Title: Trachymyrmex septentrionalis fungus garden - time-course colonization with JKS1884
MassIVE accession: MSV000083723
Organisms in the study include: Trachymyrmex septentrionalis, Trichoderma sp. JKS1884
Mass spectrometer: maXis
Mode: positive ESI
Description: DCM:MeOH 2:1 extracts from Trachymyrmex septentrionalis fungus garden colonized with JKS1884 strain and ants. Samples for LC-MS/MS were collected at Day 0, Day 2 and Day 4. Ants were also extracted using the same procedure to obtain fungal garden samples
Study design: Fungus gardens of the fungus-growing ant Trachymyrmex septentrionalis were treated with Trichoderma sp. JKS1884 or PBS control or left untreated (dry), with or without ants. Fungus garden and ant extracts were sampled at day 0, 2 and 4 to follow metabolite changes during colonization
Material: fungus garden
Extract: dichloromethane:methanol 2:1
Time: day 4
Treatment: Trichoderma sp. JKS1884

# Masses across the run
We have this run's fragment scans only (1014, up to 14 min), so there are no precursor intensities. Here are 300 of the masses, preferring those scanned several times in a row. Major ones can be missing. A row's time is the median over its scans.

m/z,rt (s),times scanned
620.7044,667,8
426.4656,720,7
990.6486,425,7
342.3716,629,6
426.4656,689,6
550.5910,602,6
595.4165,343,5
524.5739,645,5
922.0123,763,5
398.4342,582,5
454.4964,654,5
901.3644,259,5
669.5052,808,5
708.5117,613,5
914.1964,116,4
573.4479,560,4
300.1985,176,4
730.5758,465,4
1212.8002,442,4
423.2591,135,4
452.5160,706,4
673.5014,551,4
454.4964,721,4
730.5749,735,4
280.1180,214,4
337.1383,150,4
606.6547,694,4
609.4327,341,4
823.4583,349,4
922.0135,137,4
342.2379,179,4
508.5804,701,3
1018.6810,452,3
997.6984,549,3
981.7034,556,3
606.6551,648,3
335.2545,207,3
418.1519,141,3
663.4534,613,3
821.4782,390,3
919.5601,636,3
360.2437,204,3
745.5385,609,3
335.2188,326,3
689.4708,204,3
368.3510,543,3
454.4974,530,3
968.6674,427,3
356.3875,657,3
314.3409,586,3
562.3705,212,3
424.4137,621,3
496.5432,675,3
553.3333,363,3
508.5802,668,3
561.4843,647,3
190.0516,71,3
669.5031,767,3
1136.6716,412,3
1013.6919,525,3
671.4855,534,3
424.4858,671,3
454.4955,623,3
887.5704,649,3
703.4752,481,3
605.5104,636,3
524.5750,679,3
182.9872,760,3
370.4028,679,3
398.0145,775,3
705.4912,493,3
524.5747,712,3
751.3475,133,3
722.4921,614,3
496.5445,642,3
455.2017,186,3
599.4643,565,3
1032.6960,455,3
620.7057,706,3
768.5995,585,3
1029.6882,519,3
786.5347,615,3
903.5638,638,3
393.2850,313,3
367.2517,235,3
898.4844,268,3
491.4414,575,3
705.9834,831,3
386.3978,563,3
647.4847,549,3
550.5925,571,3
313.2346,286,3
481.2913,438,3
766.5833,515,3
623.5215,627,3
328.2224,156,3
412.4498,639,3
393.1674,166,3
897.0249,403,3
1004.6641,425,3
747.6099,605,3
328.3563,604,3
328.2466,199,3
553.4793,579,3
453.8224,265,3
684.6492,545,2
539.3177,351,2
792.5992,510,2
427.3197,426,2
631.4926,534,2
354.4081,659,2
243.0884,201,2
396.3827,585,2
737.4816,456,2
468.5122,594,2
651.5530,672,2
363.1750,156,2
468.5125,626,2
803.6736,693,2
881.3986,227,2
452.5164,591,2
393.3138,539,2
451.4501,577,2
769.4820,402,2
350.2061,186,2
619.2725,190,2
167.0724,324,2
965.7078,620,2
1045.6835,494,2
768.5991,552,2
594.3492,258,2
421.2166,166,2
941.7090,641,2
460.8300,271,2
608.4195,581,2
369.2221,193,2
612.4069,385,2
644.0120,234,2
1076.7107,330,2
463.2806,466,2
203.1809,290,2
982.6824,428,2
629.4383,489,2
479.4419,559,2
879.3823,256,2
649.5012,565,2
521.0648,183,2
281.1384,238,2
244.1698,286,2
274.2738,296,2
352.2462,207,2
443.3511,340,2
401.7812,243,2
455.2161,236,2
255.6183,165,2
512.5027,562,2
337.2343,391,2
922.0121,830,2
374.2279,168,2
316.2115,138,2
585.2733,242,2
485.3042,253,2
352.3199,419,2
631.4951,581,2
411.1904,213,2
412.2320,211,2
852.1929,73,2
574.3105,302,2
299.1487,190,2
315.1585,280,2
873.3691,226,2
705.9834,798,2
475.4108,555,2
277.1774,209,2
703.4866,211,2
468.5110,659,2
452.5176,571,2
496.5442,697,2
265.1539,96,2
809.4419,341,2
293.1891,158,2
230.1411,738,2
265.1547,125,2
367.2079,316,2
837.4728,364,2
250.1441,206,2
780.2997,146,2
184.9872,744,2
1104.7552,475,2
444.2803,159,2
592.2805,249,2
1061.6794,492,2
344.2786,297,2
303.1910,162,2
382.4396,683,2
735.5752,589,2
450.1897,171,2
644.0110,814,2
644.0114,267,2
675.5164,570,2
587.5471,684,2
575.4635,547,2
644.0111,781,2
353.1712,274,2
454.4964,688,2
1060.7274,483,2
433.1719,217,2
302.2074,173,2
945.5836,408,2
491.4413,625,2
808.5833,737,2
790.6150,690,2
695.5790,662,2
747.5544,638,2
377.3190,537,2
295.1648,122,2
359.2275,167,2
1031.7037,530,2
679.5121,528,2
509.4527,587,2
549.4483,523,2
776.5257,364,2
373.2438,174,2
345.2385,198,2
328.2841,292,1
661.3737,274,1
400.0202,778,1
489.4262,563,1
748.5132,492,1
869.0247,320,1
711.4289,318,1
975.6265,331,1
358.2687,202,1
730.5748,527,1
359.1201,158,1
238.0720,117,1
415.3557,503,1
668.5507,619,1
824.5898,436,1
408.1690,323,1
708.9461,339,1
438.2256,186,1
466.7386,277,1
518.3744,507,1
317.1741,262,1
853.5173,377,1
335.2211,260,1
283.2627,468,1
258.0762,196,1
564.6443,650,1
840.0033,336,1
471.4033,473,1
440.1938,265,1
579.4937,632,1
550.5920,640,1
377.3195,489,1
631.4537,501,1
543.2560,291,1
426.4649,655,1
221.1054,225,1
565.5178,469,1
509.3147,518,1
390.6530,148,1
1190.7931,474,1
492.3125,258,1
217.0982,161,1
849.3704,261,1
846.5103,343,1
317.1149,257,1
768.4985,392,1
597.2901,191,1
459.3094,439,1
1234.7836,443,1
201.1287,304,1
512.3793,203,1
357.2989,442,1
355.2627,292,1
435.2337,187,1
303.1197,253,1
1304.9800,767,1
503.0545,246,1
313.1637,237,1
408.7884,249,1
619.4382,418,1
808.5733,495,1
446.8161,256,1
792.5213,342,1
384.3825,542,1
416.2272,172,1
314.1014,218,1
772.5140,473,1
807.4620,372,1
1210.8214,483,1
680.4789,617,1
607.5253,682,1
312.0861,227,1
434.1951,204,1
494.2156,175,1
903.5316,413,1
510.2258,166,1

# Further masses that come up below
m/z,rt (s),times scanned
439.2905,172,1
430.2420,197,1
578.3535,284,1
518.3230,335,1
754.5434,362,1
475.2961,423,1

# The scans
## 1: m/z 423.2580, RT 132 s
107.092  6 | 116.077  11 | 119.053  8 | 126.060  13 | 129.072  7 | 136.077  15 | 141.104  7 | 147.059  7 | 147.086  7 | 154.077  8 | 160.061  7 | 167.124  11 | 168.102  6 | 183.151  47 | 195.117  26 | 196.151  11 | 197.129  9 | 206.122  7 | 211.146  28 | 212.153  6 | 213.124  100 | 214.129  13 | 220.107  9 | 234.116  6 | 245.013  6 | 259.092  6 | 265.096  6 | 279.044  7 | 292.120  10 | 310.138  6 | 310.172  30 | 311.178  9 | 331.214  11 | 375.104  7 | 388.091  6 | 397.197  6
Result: Fragment formulas: 213.124 C10H17N2O3+, 183.151 C10H19N2O+. Ion C21H35N4O5+, likely [M+H]+ of C21H34N4O5; structure open.
Chance of each structure for C21H34N4O5 [M+H]+: CC(C)CC(N)C(=O)N1CCCC1C(=O)N1CCCC1C(=O)N1CCCC1C(=O)O (in silico): 10% | CCC(C)C(N)C(=O)N1CCCC1C(=O)N1CCCC1C(=O)N1CCCC1C(=O)O (in silico): 9% | something else: 81%

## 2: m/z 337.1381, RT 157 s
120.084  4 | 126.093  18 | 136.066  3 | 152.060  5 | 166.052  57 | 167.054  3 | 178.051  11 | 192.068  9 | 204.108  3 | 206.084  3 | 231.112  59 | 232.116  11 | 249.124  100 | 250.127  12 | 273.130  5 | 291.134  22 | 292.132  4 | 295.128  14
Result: Neutral losses: CH2O2 to 291.134. Assigned ions: 291.134 C15H19N2O4+, 249.124 C13H17N2O3+, 178.051 C9H8NO3+, 126.093 C7H12NO+. Ion C16H21N2O6+, likely [M+H]+ of C16H20N2O6; structure open.

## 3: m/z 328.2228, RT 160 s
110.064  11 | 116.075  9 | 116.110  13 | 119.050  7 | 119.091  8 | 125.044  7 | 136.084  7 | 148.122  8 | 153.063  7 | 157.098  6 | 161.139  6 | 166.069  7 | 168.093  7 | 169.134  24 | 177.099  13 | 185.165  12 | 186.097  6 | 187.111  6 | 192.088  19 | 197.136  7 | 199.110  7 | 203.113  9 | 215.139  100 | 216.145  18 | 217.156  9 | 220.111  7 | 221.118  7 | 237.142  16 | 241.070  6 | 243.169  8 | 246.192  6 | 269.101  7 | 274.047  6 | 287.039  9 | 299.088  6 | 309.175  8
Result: Fragments: 221.118 C13H17O3+, 217.156 C10H21N2O3+, 215.139 C10H19N2O3+, 185.165 C10H21N2O+, 169.134 C9H17N2O+, 119.050 C8H7O+. Ion C16H30N3O4+, likely [M+H]+ of C16H29N3O4; structure open.

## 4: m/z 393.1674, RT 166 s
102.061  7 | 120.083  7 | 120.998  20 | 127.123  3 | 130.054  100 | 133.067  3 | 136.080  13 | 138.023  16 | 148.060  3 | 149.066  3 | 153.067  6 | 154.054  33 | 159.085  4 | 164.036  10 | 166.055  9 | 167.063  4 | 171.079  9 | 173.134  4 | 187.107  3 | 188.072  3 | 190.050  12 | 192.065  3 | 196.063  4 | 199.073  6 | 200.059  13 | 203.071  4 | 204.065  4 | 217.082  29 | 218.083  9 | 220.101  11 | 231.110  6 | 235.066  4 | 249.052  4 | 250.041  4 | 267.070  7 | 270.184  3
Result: Fragments: 217.082 C8H13N2O5+, 200.059 C5H14NO5S+, 154.054 C4H12NO3S+, 138.023 C3H8NO3S+. Ion C16H29N2O7S+, likely [M+H]+ of C16H28N2O7S; structure open.

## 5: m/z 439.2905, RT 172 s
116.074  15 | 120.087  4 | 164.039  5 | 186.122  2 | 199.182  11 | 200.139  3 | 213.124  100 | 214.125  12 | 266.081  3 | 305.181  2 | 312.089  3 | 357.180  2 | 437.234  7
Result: Peaks explained: 213.124 C10H17N2O3+, 199.182 C11H23N2O+. Tentatively CCC(C)C(N)C(=O)NC(CC(C)C)C(=O)N1CCCC1C(=O)N1CCCC1C(=O)O or a related isomer (C22H38N4O5, [M+H]+).
Chance of each structure for C22H38N4O5 [M+H]+: CCC(C)C(N)C(=O)NC(CC(C)C)C(=O)N1CCCC1C(=O)N1CCCC1C(=O)O: 15% | CCC(C)C(NC(=O)C(N)CC(C)C)C(=O)N1CCCC1C(=O)N1CCCC1C(=O)O (in silico): 6% | CC(C)CC(N)C(=O)NC(CC(C)C)C(=O)N1CCCC1C(=O)N1CCCC1C(=O)O (in silico): 5% | CCC(C)C(N)C(=O)NC(C(=O)N1CCCC1C(=O)N1CCCC1C(=O)O)C(C)CC (in silico): 4% | something else: 70%

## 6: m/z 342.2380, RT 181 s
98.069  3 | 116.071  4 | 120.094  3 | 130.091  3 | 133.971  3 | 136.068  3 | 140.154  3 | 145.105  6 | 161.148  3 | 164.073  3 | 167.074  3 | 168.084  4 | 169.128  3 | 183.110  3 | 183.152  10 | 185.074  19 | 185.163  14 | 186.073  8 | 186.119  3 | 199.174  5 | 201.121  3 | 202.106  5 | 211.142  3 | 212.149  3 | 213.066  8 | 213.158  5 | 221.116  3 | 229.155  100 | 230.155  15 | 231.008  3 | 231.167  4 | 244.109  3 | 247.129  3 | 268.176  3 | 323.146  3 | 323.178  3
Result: Ion C17H32N3O4+, likely [M+H]+ of C17H31N3O4; structure open.
Chance of each structure for C17H31N3O4 [M+H]+: diprotin A, CCC(C)C(N)C(=O)N1CCCC1C(=O)NC(C(=O)O)C(C)CC: 22% | CCC(C)C(N)C(=O)N1CCC(C(=O)NC(C(=O)O)C(C)C)CC1: 4% | something else: 74%

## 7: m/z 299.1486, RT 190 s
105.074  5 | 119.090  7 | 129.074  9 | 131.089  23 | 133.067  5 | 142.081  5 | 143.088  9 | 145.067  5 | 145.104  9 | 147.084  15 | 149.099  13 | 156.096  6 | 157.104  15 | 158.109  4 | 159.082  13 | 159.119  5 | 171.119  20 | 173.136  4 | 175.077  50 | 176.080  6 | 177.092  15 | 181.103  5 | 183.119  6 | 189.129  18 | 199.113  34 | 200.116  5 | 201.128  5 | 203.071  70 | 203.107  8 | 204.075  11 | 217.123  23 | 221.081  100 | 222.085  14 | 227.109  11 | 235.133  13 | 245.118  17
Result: Assigned ions: 221.081 C12H13O4+, 203.071 C12H11O3+, 199.113 C14H15O+. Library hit: Hydroheptilidic-acid; C15H22O6; [M+H]+; CC(C)C1CCC2(O)COC(=O)C2C1C=C(CO)C(=O)O.

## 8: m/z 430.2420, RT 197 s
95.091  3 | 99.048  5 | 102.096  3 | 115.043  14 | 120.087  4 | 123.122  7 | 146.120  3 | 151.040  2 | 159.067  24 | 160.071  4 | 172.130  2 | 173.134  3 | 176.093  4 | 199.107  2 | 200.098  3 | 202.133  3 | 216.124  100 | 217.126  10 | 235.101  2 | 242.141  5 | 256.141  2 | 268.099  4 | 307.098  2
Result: Peaks explained: 242.141 C12H20NO4+, 216.124 C10H18NO4+, 159.067 C7H11O4+. [M+H]+ of C21H35NO8, probably COC(=O)CCC(=O)OCCN1C(C)(C)CC(OC(=O)CCC(=O)OC)CC1(C)C.
Chance of each structure for C21H35NO8 [M+H]+: COC(=O)CCC(=O)OCCN1C(C)(C)CC(OC(=O)CCC(=O)OC)CC1(C)C: 75% | something else: 25%

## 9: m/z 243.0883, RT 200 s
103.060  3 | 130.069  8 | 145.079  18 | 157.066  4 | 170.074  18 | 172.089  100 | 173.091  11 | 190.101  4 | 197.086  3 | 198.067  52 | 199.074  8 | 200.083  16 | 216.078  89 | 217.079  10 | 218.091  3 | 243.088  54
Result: The precursor loses CHN (hydrogen cyanide) to 216.078. Putatively lumichrome (C12H10N4O2, [M+H]+): Cc1cc2nc3[nH]c(=O)[nH]c(=O)c3nc2cc1C

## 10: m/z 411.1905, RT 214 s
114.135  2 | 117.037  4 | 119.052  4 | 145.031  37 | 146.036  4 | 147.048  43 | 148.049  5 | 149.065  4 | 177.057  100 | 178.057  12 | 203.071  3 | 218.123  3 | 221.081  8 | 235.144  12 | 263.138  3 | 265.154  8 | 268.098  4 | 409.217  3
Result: [M+H]+ of C23H26N2O5, probably COc1cc(C=CC(=O)NCCCCNC(=O)C=Cc2ccc(O)cc2)ccc1O. A better scan would help confirm this.
Chance of each structure for C23H26N2O5 [M+H]+: COc1cc(C=CC(=O)NCCCCNC(=O)C=Cc2ccc(O)cc2)ccc1O: 74% | something else: 26%

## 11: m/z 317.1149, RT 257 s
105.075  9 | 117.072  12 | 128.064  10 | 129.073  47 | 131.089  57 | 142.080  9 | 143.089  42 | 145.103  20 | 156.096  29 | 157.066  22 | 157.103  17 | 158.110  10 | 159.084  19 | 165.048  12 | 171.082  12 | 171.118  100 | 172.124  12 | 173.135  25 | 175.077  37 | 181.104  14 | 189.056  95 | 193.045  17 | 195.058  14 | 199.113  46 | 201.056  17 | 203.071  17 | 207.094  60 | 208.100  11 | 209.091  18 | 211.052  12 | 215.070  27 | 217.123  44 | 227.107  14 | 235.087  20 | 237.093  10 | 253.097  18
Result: Fragments: 207.094 C13H16Cl+, 171.118 C13H15+. [M+H]+ of C15H21ClO5; best candidate, uncertain: Heptelidic acid chlorohydrin, CC(C)C1CCC(O)(CCl)C2C(=O)OCC(C(=O)O)=CC12.

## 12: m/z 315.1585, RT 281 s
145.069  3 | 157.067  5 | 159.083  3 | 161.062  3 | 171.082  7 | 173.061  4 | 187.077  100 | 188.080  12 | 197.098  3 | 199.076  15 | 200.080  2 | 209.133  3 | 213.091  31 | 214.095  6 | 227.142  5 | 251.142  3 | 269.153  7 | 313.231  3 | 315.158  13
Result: Peaks explained: 213.091 C14H13O2+, 187.077 C12H11O2+. [M+H]+ of C19H22O4; best candidate, uncertain: CC(=O)c1ccc2c(c1)C(=O)CC1C(C)(C(=O)O)CCCC21C. Likely class: Prenol lipids.
Chance of each structure for C19H22O4 [M+H]+: CC(=O)c1ccc2c(c1)C(=O)CC1C(C)(C(=O)O)CCCC21C: 60% | something else: 40%

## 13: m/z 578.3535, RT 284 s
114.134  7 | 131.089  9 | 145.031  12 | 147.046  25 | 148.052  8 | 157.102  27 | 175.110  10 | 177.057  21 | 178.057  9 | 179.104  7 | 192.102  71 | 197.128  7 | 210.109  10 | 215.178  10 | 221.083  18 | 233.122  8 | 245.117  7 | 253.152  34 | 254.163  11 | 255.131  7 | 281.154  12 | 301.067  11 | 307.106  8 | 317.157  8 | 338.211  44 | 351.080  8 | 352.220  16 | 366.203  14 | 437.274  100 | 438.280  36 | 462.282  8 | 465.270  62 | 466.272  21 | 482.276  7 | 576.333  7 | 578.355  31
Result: Assigned ions: 465.270 C23H37N4O6+, 253.152 C8H21N4O5+, 192.102 C11H14NO2+, 157.102 C12H13+. [M+H]+ of C29H47N5O7; probably destruxin A, C=CCC1OC(=O)CCNC(=O)C(C)N(C)C(=O)C(C(C)C)N(C)C(=O)C(C(C)CC)NC(=O)C2CCCN2C1=O or a near isomer. Likely class: Peptidomimetics.

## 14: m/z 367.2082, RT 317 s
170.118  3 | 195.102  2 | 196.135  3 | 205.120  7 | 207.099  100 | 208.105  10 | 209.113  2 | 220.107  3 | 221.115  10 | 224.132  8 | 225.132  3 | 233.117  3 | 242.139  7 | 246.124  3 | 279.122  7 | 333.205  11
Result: Peaks explained: 279.122 C13H20NaO5+, 221.115 C11H18NaO3+, 207.099 C10H16NaO3+. A weak lead: FA 18:2;O4, C18H32O6, [M+Na]+.

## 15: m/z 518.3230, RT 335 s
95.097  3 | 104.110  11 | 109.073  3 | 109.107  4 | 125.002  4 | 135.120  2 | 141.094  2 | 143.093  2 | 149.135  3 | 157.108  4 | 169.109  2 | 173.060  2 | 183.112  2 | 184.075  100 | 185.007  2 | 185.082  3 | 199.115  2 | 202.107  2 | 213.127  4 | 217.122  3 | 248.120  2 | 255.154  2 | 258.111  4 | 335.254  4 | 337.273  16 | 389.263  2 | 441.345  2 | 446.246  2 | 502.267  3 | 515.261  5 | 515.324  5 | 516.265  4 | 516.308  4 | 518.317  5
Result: A weak lead: LPC 18:3, C26H48NO7P, [M+H]+. A better scan would help confirm this.

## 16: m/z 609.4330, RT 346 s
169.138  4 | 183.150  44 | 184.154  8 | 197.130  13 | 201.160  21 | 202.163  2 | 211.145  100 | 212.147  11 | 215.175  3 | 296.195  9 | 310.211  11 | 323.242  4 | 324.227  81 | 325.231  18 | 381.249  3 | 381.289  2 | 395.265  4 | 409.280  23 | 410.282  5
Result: Fragments: 324.227 C12H30N5O5+, 211.145 C11H19N2O2+. Ion C31H57N6O6+, likely [M+H]+ of C31H56N6O6; structure open.
Chance of each structure for C31H56N6O6 [M+H]+: CCC(C)C(NC(=O)C1CCCN1)C(=O)NC(CC(C)C)C(=O)NC(C)(C)C(=O)N1CCCC1C(=O)NC(CO)C(C)C: 13% | something else: 87%

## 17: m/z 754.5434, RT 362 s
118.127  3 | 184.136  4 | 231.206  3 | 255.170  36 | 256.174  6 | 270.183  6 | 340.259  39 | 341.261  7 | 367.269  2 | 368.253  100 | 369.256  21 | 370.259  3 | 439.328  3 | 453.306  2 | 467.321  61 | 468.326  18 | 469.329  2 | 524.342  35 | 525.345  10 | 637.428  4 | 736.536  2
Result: Fragment formulas: 524.342 C21H46N7O8+, 467.321 C19H43N6O7+, 368.253 C14H34N5O6+, 340.259 C13H34N5O5+. Tentatively Hypocrin NPDG C, CCCCCCCC(=O)NC(C)(C)C(=O)NCC(=O)NC(CC(C)C)C(=O)NC(C)(C)C(=O)NCC(=O)NC(C(=O)NC(CO)CC(C)C)C(C)CC or a related isomer (C38H71N7O8, [M+H]+).

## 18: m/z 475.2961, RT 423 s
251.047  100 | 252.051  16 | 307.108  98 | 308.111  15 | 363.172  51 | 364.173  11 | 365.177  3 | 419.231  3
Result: [M+H]+ of C28H43O4P; best candidate, uncertain: bis(2,4-ditert-butylphenyl) hydrogen phosphate, CC(C)(C)c1ccc(OP(=O)(O)Oc2ccc(C(C)(C)C)cc2C(C)(C)C)c(C(C)(C)C)c1. A better scan would help confirm this.
Chance of each structure for C28H43O4P [M+H]+: bis(2,4-ditert-butylphenyl) hydrogen phosphate, CC(C)(C)c1ccc(OP(=O)(O)Oc2ccc(C(C)(C)C)cc2C(C)(C)C)c(C(C)(C)C)c1: 65% | something else: 35%

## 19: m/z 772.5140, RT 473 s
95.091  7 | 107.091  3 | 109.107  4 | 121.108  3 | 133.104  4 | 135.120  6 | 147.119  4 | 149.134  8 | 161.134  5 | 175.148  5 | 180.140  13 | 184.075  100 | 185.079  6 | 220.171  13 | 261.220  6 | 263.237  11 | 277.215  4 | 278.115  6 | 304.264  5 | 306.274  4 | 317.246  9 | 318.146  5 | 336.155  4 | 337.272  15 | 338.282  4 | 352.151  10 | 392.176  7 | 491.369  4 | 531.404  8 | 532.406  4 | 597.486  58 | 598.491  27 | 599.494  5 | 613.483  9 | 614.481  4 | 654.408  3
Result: Peaks explained: 220.171 C14H22NO+, 184.075 C5H15NO4P+. Probably PS 35:3, C41H74NO10P, as [M+H]+.

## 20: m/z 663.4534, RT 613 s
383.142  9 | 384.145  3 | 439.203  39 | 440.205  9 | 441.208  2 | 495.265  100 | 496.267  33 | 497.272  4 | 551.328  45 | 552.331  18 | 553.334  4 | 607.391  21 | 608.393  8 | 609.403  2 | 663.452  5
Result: Fragments: 551.328 C34H48O4P+, 495.265 C30H40O4P+, 439.203 C26H32O4P+. Putatively Tris(2,4-di-tert-butylphenyl)phosphate (C42H63O4P, [M+H]+): CC(C)(C)c1ccc(OP(=O)(Oc2ccc(C(C)(C)C)cc2C(C)(C)C)Oc2ccc(C(C)(C)C)cc2C(C)(C)C)c(C(C)(C)C)c1

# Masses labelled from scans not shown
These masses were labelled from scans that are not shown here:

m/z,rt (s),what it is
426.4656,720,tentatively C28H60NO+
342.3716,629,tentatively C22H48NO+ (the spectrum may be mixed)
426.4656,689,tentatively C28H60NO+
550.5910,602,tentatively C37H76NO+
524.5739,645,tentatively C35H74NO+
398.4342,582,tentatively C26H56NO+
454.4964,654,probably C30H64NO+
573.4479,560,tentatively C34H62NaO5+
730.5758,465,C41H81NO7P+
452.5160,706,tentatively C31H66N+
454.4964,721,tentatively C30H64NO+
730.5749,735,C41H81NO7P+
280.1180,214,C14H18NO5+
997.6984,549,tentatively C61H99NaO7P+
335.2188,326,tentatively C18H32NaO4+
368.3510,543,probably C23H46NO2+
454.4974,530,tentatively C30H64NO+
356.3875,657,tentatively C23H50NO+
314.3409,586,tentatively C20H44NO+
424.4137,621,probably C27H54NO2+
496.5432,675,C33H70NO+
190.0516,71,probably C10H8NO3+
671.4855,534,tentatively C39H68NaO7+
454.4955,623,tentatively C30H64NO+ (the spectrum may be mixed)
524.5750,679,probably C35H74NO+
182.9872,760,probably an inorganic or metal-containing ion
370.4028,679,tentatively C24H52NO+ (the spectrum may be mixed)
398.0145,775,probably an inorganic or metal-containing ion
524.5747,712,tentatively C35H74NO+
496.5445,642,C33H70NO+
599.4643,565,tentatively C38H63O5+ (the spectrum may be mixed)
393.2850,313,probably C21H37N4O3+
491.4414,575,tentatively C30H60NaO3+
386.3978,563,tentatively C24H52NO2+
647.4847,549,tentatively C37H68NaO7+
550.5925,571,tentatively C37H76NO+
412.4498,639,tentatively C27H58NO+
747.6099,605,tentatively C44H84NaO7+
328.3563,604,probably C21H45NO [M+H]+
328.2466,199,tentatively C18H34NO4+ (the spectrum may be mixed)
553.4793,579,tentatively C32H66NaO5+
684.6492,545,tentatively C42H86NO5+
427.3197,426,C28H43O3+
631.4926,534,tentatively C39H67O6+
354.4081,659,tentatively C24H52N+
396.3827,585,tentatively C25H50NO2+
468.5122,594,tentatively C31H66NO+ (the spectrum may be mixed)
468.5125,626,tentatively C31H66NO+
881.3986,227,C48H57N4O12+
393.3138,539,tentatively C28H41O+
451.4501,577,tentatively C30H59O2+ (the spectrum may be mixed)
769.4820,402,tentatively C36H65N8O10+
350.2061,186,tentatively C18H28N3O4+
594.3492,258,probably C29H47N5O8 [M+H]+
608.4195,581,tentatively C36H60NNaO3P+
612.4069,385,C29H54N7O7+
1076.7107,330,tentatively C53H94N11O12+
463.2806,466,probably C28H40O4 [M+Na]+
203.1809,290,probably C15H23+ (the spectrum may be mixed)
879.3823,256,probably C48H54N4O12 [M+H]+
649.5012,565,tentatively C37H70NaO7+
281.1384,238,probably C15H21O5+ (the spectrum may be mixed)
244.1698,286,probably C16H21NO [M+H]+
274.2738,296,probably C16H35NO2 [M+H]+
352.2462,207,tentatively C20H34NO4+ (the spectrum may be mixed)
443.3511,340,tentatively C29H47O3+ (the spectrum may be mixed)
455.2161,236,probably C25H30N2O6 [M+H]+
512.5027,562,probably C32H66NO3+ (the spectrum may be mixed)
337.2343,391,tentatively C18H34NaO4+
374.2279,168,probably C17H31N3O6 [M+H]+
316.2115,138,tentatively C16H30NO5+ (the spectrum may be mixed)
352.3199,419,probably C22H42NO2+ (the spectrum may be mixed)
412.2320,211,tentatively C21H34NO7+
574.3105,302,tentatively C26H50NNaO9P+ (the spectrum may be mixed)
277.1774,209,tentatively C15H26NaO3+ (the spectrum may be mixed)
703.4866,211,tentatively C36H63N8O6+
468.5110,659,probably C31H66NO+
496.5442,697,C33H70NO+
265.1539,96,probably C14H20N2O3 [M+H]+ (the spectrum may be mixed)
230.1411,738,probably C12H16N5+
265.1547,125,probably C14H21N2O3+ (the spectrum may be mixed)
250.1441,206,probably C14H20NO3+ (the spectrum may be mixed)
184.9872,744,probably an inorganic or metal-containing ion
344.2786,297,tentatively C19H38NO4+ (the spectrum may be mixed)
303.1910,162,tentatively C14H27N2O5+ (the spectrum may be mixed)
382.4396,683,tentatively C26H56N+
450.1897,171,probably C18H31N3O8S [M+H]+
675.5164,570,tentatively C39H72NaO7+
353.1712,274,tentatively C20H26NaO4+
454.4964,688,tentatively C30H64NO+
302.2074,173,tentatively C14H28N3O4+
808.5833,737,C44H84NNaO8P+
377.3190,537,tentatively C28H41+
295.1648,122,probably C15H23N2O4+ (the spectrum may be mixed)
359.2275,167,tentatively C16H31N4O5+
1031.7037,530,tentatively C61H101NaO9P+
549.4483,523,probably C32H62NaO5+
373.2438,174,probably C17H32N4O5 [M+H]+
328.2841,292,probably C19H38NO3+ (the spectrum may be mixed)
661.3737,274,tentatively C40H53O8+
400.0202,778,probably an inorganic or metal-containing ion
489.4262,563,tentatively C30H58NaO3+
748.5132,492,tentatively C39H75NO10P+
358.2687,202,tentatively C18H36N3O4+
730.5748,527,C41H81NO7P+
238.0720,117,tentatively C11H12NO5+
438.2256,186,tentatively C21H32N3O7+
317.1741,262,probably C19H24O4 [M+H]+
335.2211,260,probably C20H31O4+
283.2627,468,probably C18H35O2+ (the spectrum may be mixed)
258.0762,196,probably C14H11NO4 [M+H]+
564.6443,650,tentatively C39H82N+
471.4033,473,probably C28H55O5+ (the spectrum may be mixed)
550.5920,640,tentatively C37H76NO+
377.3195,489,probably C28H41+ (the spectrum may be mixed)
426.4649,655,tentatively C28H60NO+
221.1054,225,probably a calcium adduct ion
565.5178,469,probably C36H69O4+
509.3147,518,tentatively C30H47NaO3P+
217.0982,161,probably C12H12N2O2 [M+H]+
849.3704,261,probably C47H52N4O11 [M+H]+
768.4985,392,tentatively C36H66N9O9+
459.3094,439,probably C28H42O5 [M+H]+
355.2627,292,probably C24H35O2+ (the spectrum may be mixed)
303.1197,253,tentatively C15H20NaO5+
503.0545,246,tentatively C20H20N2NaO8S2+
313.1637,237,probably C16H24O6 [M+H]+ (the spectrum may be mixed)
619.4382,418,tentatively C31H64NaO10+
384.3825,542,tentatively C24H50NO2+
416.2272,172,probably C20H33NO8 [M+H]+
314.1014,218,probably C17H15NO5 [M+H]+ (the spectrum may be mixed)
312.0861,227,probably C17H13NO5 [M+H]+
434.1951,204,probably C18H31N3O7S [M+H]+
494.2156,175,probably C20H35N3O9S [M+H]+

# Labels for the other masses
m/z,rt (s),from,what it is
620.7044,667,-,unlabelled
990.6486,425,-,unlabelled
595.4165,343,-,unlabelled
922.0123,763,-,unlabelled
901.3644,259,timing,probably [M+Na]+ of the molecule that gives 879.3823 (C48H54N4O12)
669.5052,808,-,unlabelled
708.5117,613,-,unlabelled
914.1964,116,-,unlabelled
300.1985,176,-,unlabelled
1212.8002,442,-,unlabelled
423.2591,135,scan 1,probably C21H34N4O5 [M+H]+
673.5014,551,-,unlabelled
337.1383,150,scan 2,probably C16H20N2O6 [M+H]+
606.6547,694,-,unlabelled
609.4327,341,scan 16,probably C31H56N6O6 [M+H]+
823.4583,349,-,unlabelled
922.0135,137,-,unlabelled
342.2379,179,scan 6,probably C17H31N3O4 [M+H]+
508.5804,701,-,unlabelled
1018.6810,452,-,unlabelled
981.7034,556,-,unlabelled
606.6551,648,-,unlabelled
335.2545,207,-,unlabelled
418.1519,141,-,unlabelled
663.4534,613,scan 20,"putatively Tris(2,4-di-tert-butylphenyl)phosphate, C42H63O4P [M+H]+, usually a lab contaminant"
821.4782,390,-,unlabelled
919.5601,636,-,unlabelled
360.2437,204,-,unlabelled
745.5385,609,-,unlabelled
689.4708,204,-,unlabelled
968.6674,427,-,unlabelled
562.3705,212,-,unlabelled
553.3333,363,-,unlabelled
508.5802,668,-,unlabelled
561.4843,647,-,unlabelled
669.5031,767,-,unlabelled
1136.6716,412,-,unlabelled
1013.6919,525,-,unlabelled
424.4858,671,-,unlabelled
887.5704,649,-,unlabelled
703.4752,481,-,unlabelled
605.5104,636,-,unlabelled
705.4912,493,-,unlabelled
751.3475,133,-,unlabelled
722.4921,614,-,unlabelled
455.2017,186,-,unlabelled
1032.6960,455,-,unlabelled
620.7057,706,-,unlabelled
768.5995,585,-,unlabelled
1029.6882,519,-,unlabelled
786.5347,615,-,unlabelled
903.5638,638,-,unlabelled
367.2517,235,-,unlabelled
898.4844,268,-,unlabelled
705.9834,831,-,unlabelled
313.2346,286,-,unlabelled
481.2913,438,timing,probably [M+Na]+ of the molecule that gives 459.3094 (C28H42O5)
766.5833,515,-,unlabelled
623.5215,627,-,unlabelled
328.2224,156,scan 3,probably C16H29N3O4 [M+H]+
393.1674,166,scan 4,probably C16H28N2O7S [M+H]+
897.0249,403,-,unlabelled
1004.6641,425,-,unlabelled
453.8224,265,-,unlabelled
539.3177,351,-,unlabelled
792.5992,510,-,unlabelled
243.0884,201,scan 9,"putatively lumichrome, C12H10N4O2 [M+H]+"
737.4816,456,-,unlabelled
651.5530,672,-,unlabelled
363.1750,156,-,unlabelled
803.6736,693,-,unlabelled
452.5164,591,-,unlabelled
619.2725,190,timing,probably [2M+Na]+ of the molecule that gives 299.1487 (putatively Hydroheptilidic-acid)
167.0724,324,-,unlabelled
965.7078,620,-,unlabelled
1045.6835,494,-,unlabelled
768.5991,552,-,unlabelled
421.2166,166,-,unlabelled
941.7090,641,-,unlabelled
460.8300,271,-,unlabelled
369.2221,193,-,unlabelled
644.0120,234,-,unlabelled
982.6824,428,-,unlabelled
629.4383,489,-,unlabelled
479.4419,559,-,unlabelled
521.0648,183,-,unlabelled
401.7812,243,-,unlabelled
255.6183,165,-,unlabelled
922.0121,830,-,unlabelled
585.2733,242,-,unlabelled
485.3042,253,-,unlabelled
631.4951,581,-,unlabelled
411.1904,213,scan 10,"likely COc1cc(C=CC(=O)NCCCCNC(=O)C=Cc2ccc(O)cc2)ccc1O, C23H26N2O5 [M+H]+"
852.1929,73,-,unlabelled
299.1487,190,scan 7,"putatively Hydroheptilidic-acid, C15H22O6 [M+H]+"
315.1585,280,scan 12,"tentatively CC(=O)c1ccc2c(c1)C(=O)CC1C(C)(C(=O)O)CCCC21C, C19H22O4 [M+H]+"
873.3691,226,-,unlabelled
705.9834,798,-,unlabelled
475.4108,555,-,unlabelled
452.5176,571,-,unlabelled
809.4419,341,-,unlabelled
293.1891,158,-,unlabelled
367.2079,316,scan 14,"tentatively FA 18:2;O4, C18H32O6 [M+Na]+"
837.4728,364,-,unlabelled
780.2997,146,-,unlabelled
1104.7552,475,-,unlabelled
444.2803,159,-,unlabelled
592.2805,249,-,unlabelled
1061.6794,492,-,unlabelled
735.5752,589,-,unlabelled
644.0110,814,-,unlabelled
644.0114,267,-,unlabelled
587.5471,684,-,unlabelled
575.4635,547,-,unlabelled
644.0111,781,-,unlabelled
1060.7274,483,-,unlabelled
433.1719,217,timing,probably [M+Na]+ of the molecule that gives 411.1904 (C23H26N2O5)
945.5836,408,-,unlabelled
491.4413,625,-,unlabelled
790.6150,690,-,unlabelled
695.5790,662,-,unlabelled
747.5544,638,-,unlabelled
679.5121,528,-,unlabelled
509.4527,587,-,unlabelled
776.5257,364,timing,probably [M+Na]+ of the molecule that gives 754.5434 (tentatively Hypocrin NPDG C or an isomer)
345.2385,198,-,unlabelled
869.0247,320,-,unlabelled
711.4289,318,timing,probably [2M+Na]+ of the molecule that gives 367.2079 (tentatively FA 18:2;O4)
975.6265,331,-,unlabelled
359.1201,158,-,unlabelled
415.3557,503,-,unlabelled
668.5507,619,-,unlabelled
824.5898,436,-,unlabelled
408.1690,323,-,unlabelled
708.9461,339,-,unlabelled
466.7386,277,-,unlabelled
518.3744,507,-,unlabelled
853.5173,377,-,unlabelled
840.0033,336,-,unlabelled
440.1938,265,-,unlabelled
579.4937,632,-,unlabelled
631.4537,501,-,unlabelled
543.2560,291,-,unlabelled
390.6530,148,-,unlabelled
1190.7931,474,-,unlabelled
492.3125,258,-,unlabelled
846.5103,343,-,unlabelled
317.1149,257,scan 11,"tentatively Heptelidic acid chlorohydrin, C15H21ClO5 [M+H]+"
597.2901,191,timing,probably [2M+H]+ of the molecule that gives 299.1487 (putatively Hydroheptilidic-acid)
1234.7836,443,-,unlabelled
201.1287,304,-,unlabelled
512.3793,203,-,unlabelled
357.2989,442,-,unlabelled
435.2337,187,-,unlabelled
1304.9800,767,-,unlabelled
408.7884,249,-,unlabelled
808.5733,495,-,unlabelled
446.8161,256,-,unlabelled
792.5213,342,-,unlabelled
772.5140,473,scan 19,"likely PS 35:3, C41H74NO10P [M+H]+"
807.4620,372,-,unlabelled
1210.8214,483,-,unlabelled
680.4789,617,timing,"probably [M+NH4]+ of the molecule that gives 663.4534 (putatively Tris(2,4-di-tert-butylphenyl)phosphate), usually a lab contaminant"
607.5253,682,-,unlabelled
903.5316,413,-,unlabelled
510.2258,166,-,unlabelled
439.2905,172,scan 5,"tentatively CCC(C)C(N)C(=O)NC(CC(C)C)C(=O)N1CCCC1C(=O)N1CCCC1C(=O)O or an isomer, C22H38N4O5 [M+H]+"
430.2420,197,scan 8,"likely COC(=O)CCC(=O)OCCN1C(C)(C)CC(OC(=O)CCC(=O)OC)CC1(C)C, C21H35NO8 [M+H]+, usually a lab contaminant"
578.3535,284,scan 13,"likely destruxin A or an isomer, C29H47N5O7 [M+H]+"
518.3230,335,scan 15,"tentatively LPC 18:3, C26H48NO7P [M+H]+"
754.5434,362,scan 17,"tentatively Hypocrin NPDG C or an isomer, C38H71N7O8 [M+H]+"
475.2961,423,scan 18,"tentatively bis(2,4-ditert-butylphenyl) hydrogen phosphate, C28H43O4P [M+H]+, usually a lab contaminant"

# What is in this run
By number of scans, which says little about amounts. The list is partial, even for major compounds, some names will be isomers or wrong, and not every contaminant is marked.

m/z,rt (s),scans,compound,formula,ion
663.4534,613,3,"putatively Tris(2,4-di-tert-butylphenyl)phosphate, usually a lab contaminant",C42H63O4P,[M+H]+
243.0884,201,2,putatively lumichrome,C12H10N4O2,[M+H]+
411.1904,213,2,likely COc1cc(C=CC(=O)NCCCCNC(=O)C=Cc2ccc(O)cc2)ccc1O,C23H26N2O5,[M+H]+
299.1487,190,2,putatively Hydroheptilidic-acid,C15H22O6,[M+H]+
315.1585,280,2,tentatively CC(=O)c1ccc2c(c1)C(=O)CC1C(C)(C(=O)O)CCCC21C,C19H22O4,[M+H]+
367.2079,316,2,tentatively FA 18:2;O4,C18H32O6,[M+Na]+
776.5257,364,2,tentatively Hypocrin NPDG C or an isomer,C38H71N7O8,probably [M+Na]+
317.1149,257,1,tentatively Heptelidic acid chlorohydrin,C15H21ClO5,[M+H]+
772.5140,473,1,likely PS 35:3,C41H74NO10P,[M+H]+
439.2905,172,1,tentatively CCC(C)C(N)C(=O)NC(CC(C)C)C(=O)N1CCCC1C(=O)N1CCCC1C(=O)O or an isomer,C22H38N4O5,[M+H]+
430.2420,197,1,"likely COC(=O)CCC(=O)OCCN1C(C)(C)CC(OC(=O)CCC(=O)OC)CC1(C)C, usually a lab contaminant",C21H35NO8,[M+H]+
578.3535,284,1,likely destruxin A or an isomer,C29H47N5O7,[M+H]+
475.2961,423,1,"tentatively bis(2,4-ditert-butylphenyl) hydrogen phosphate, usually a lab contaminant",C28H43O4P,[M+H]+
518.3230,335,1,tentatively LPC 18:3,C26H48NO7P,[M+H]+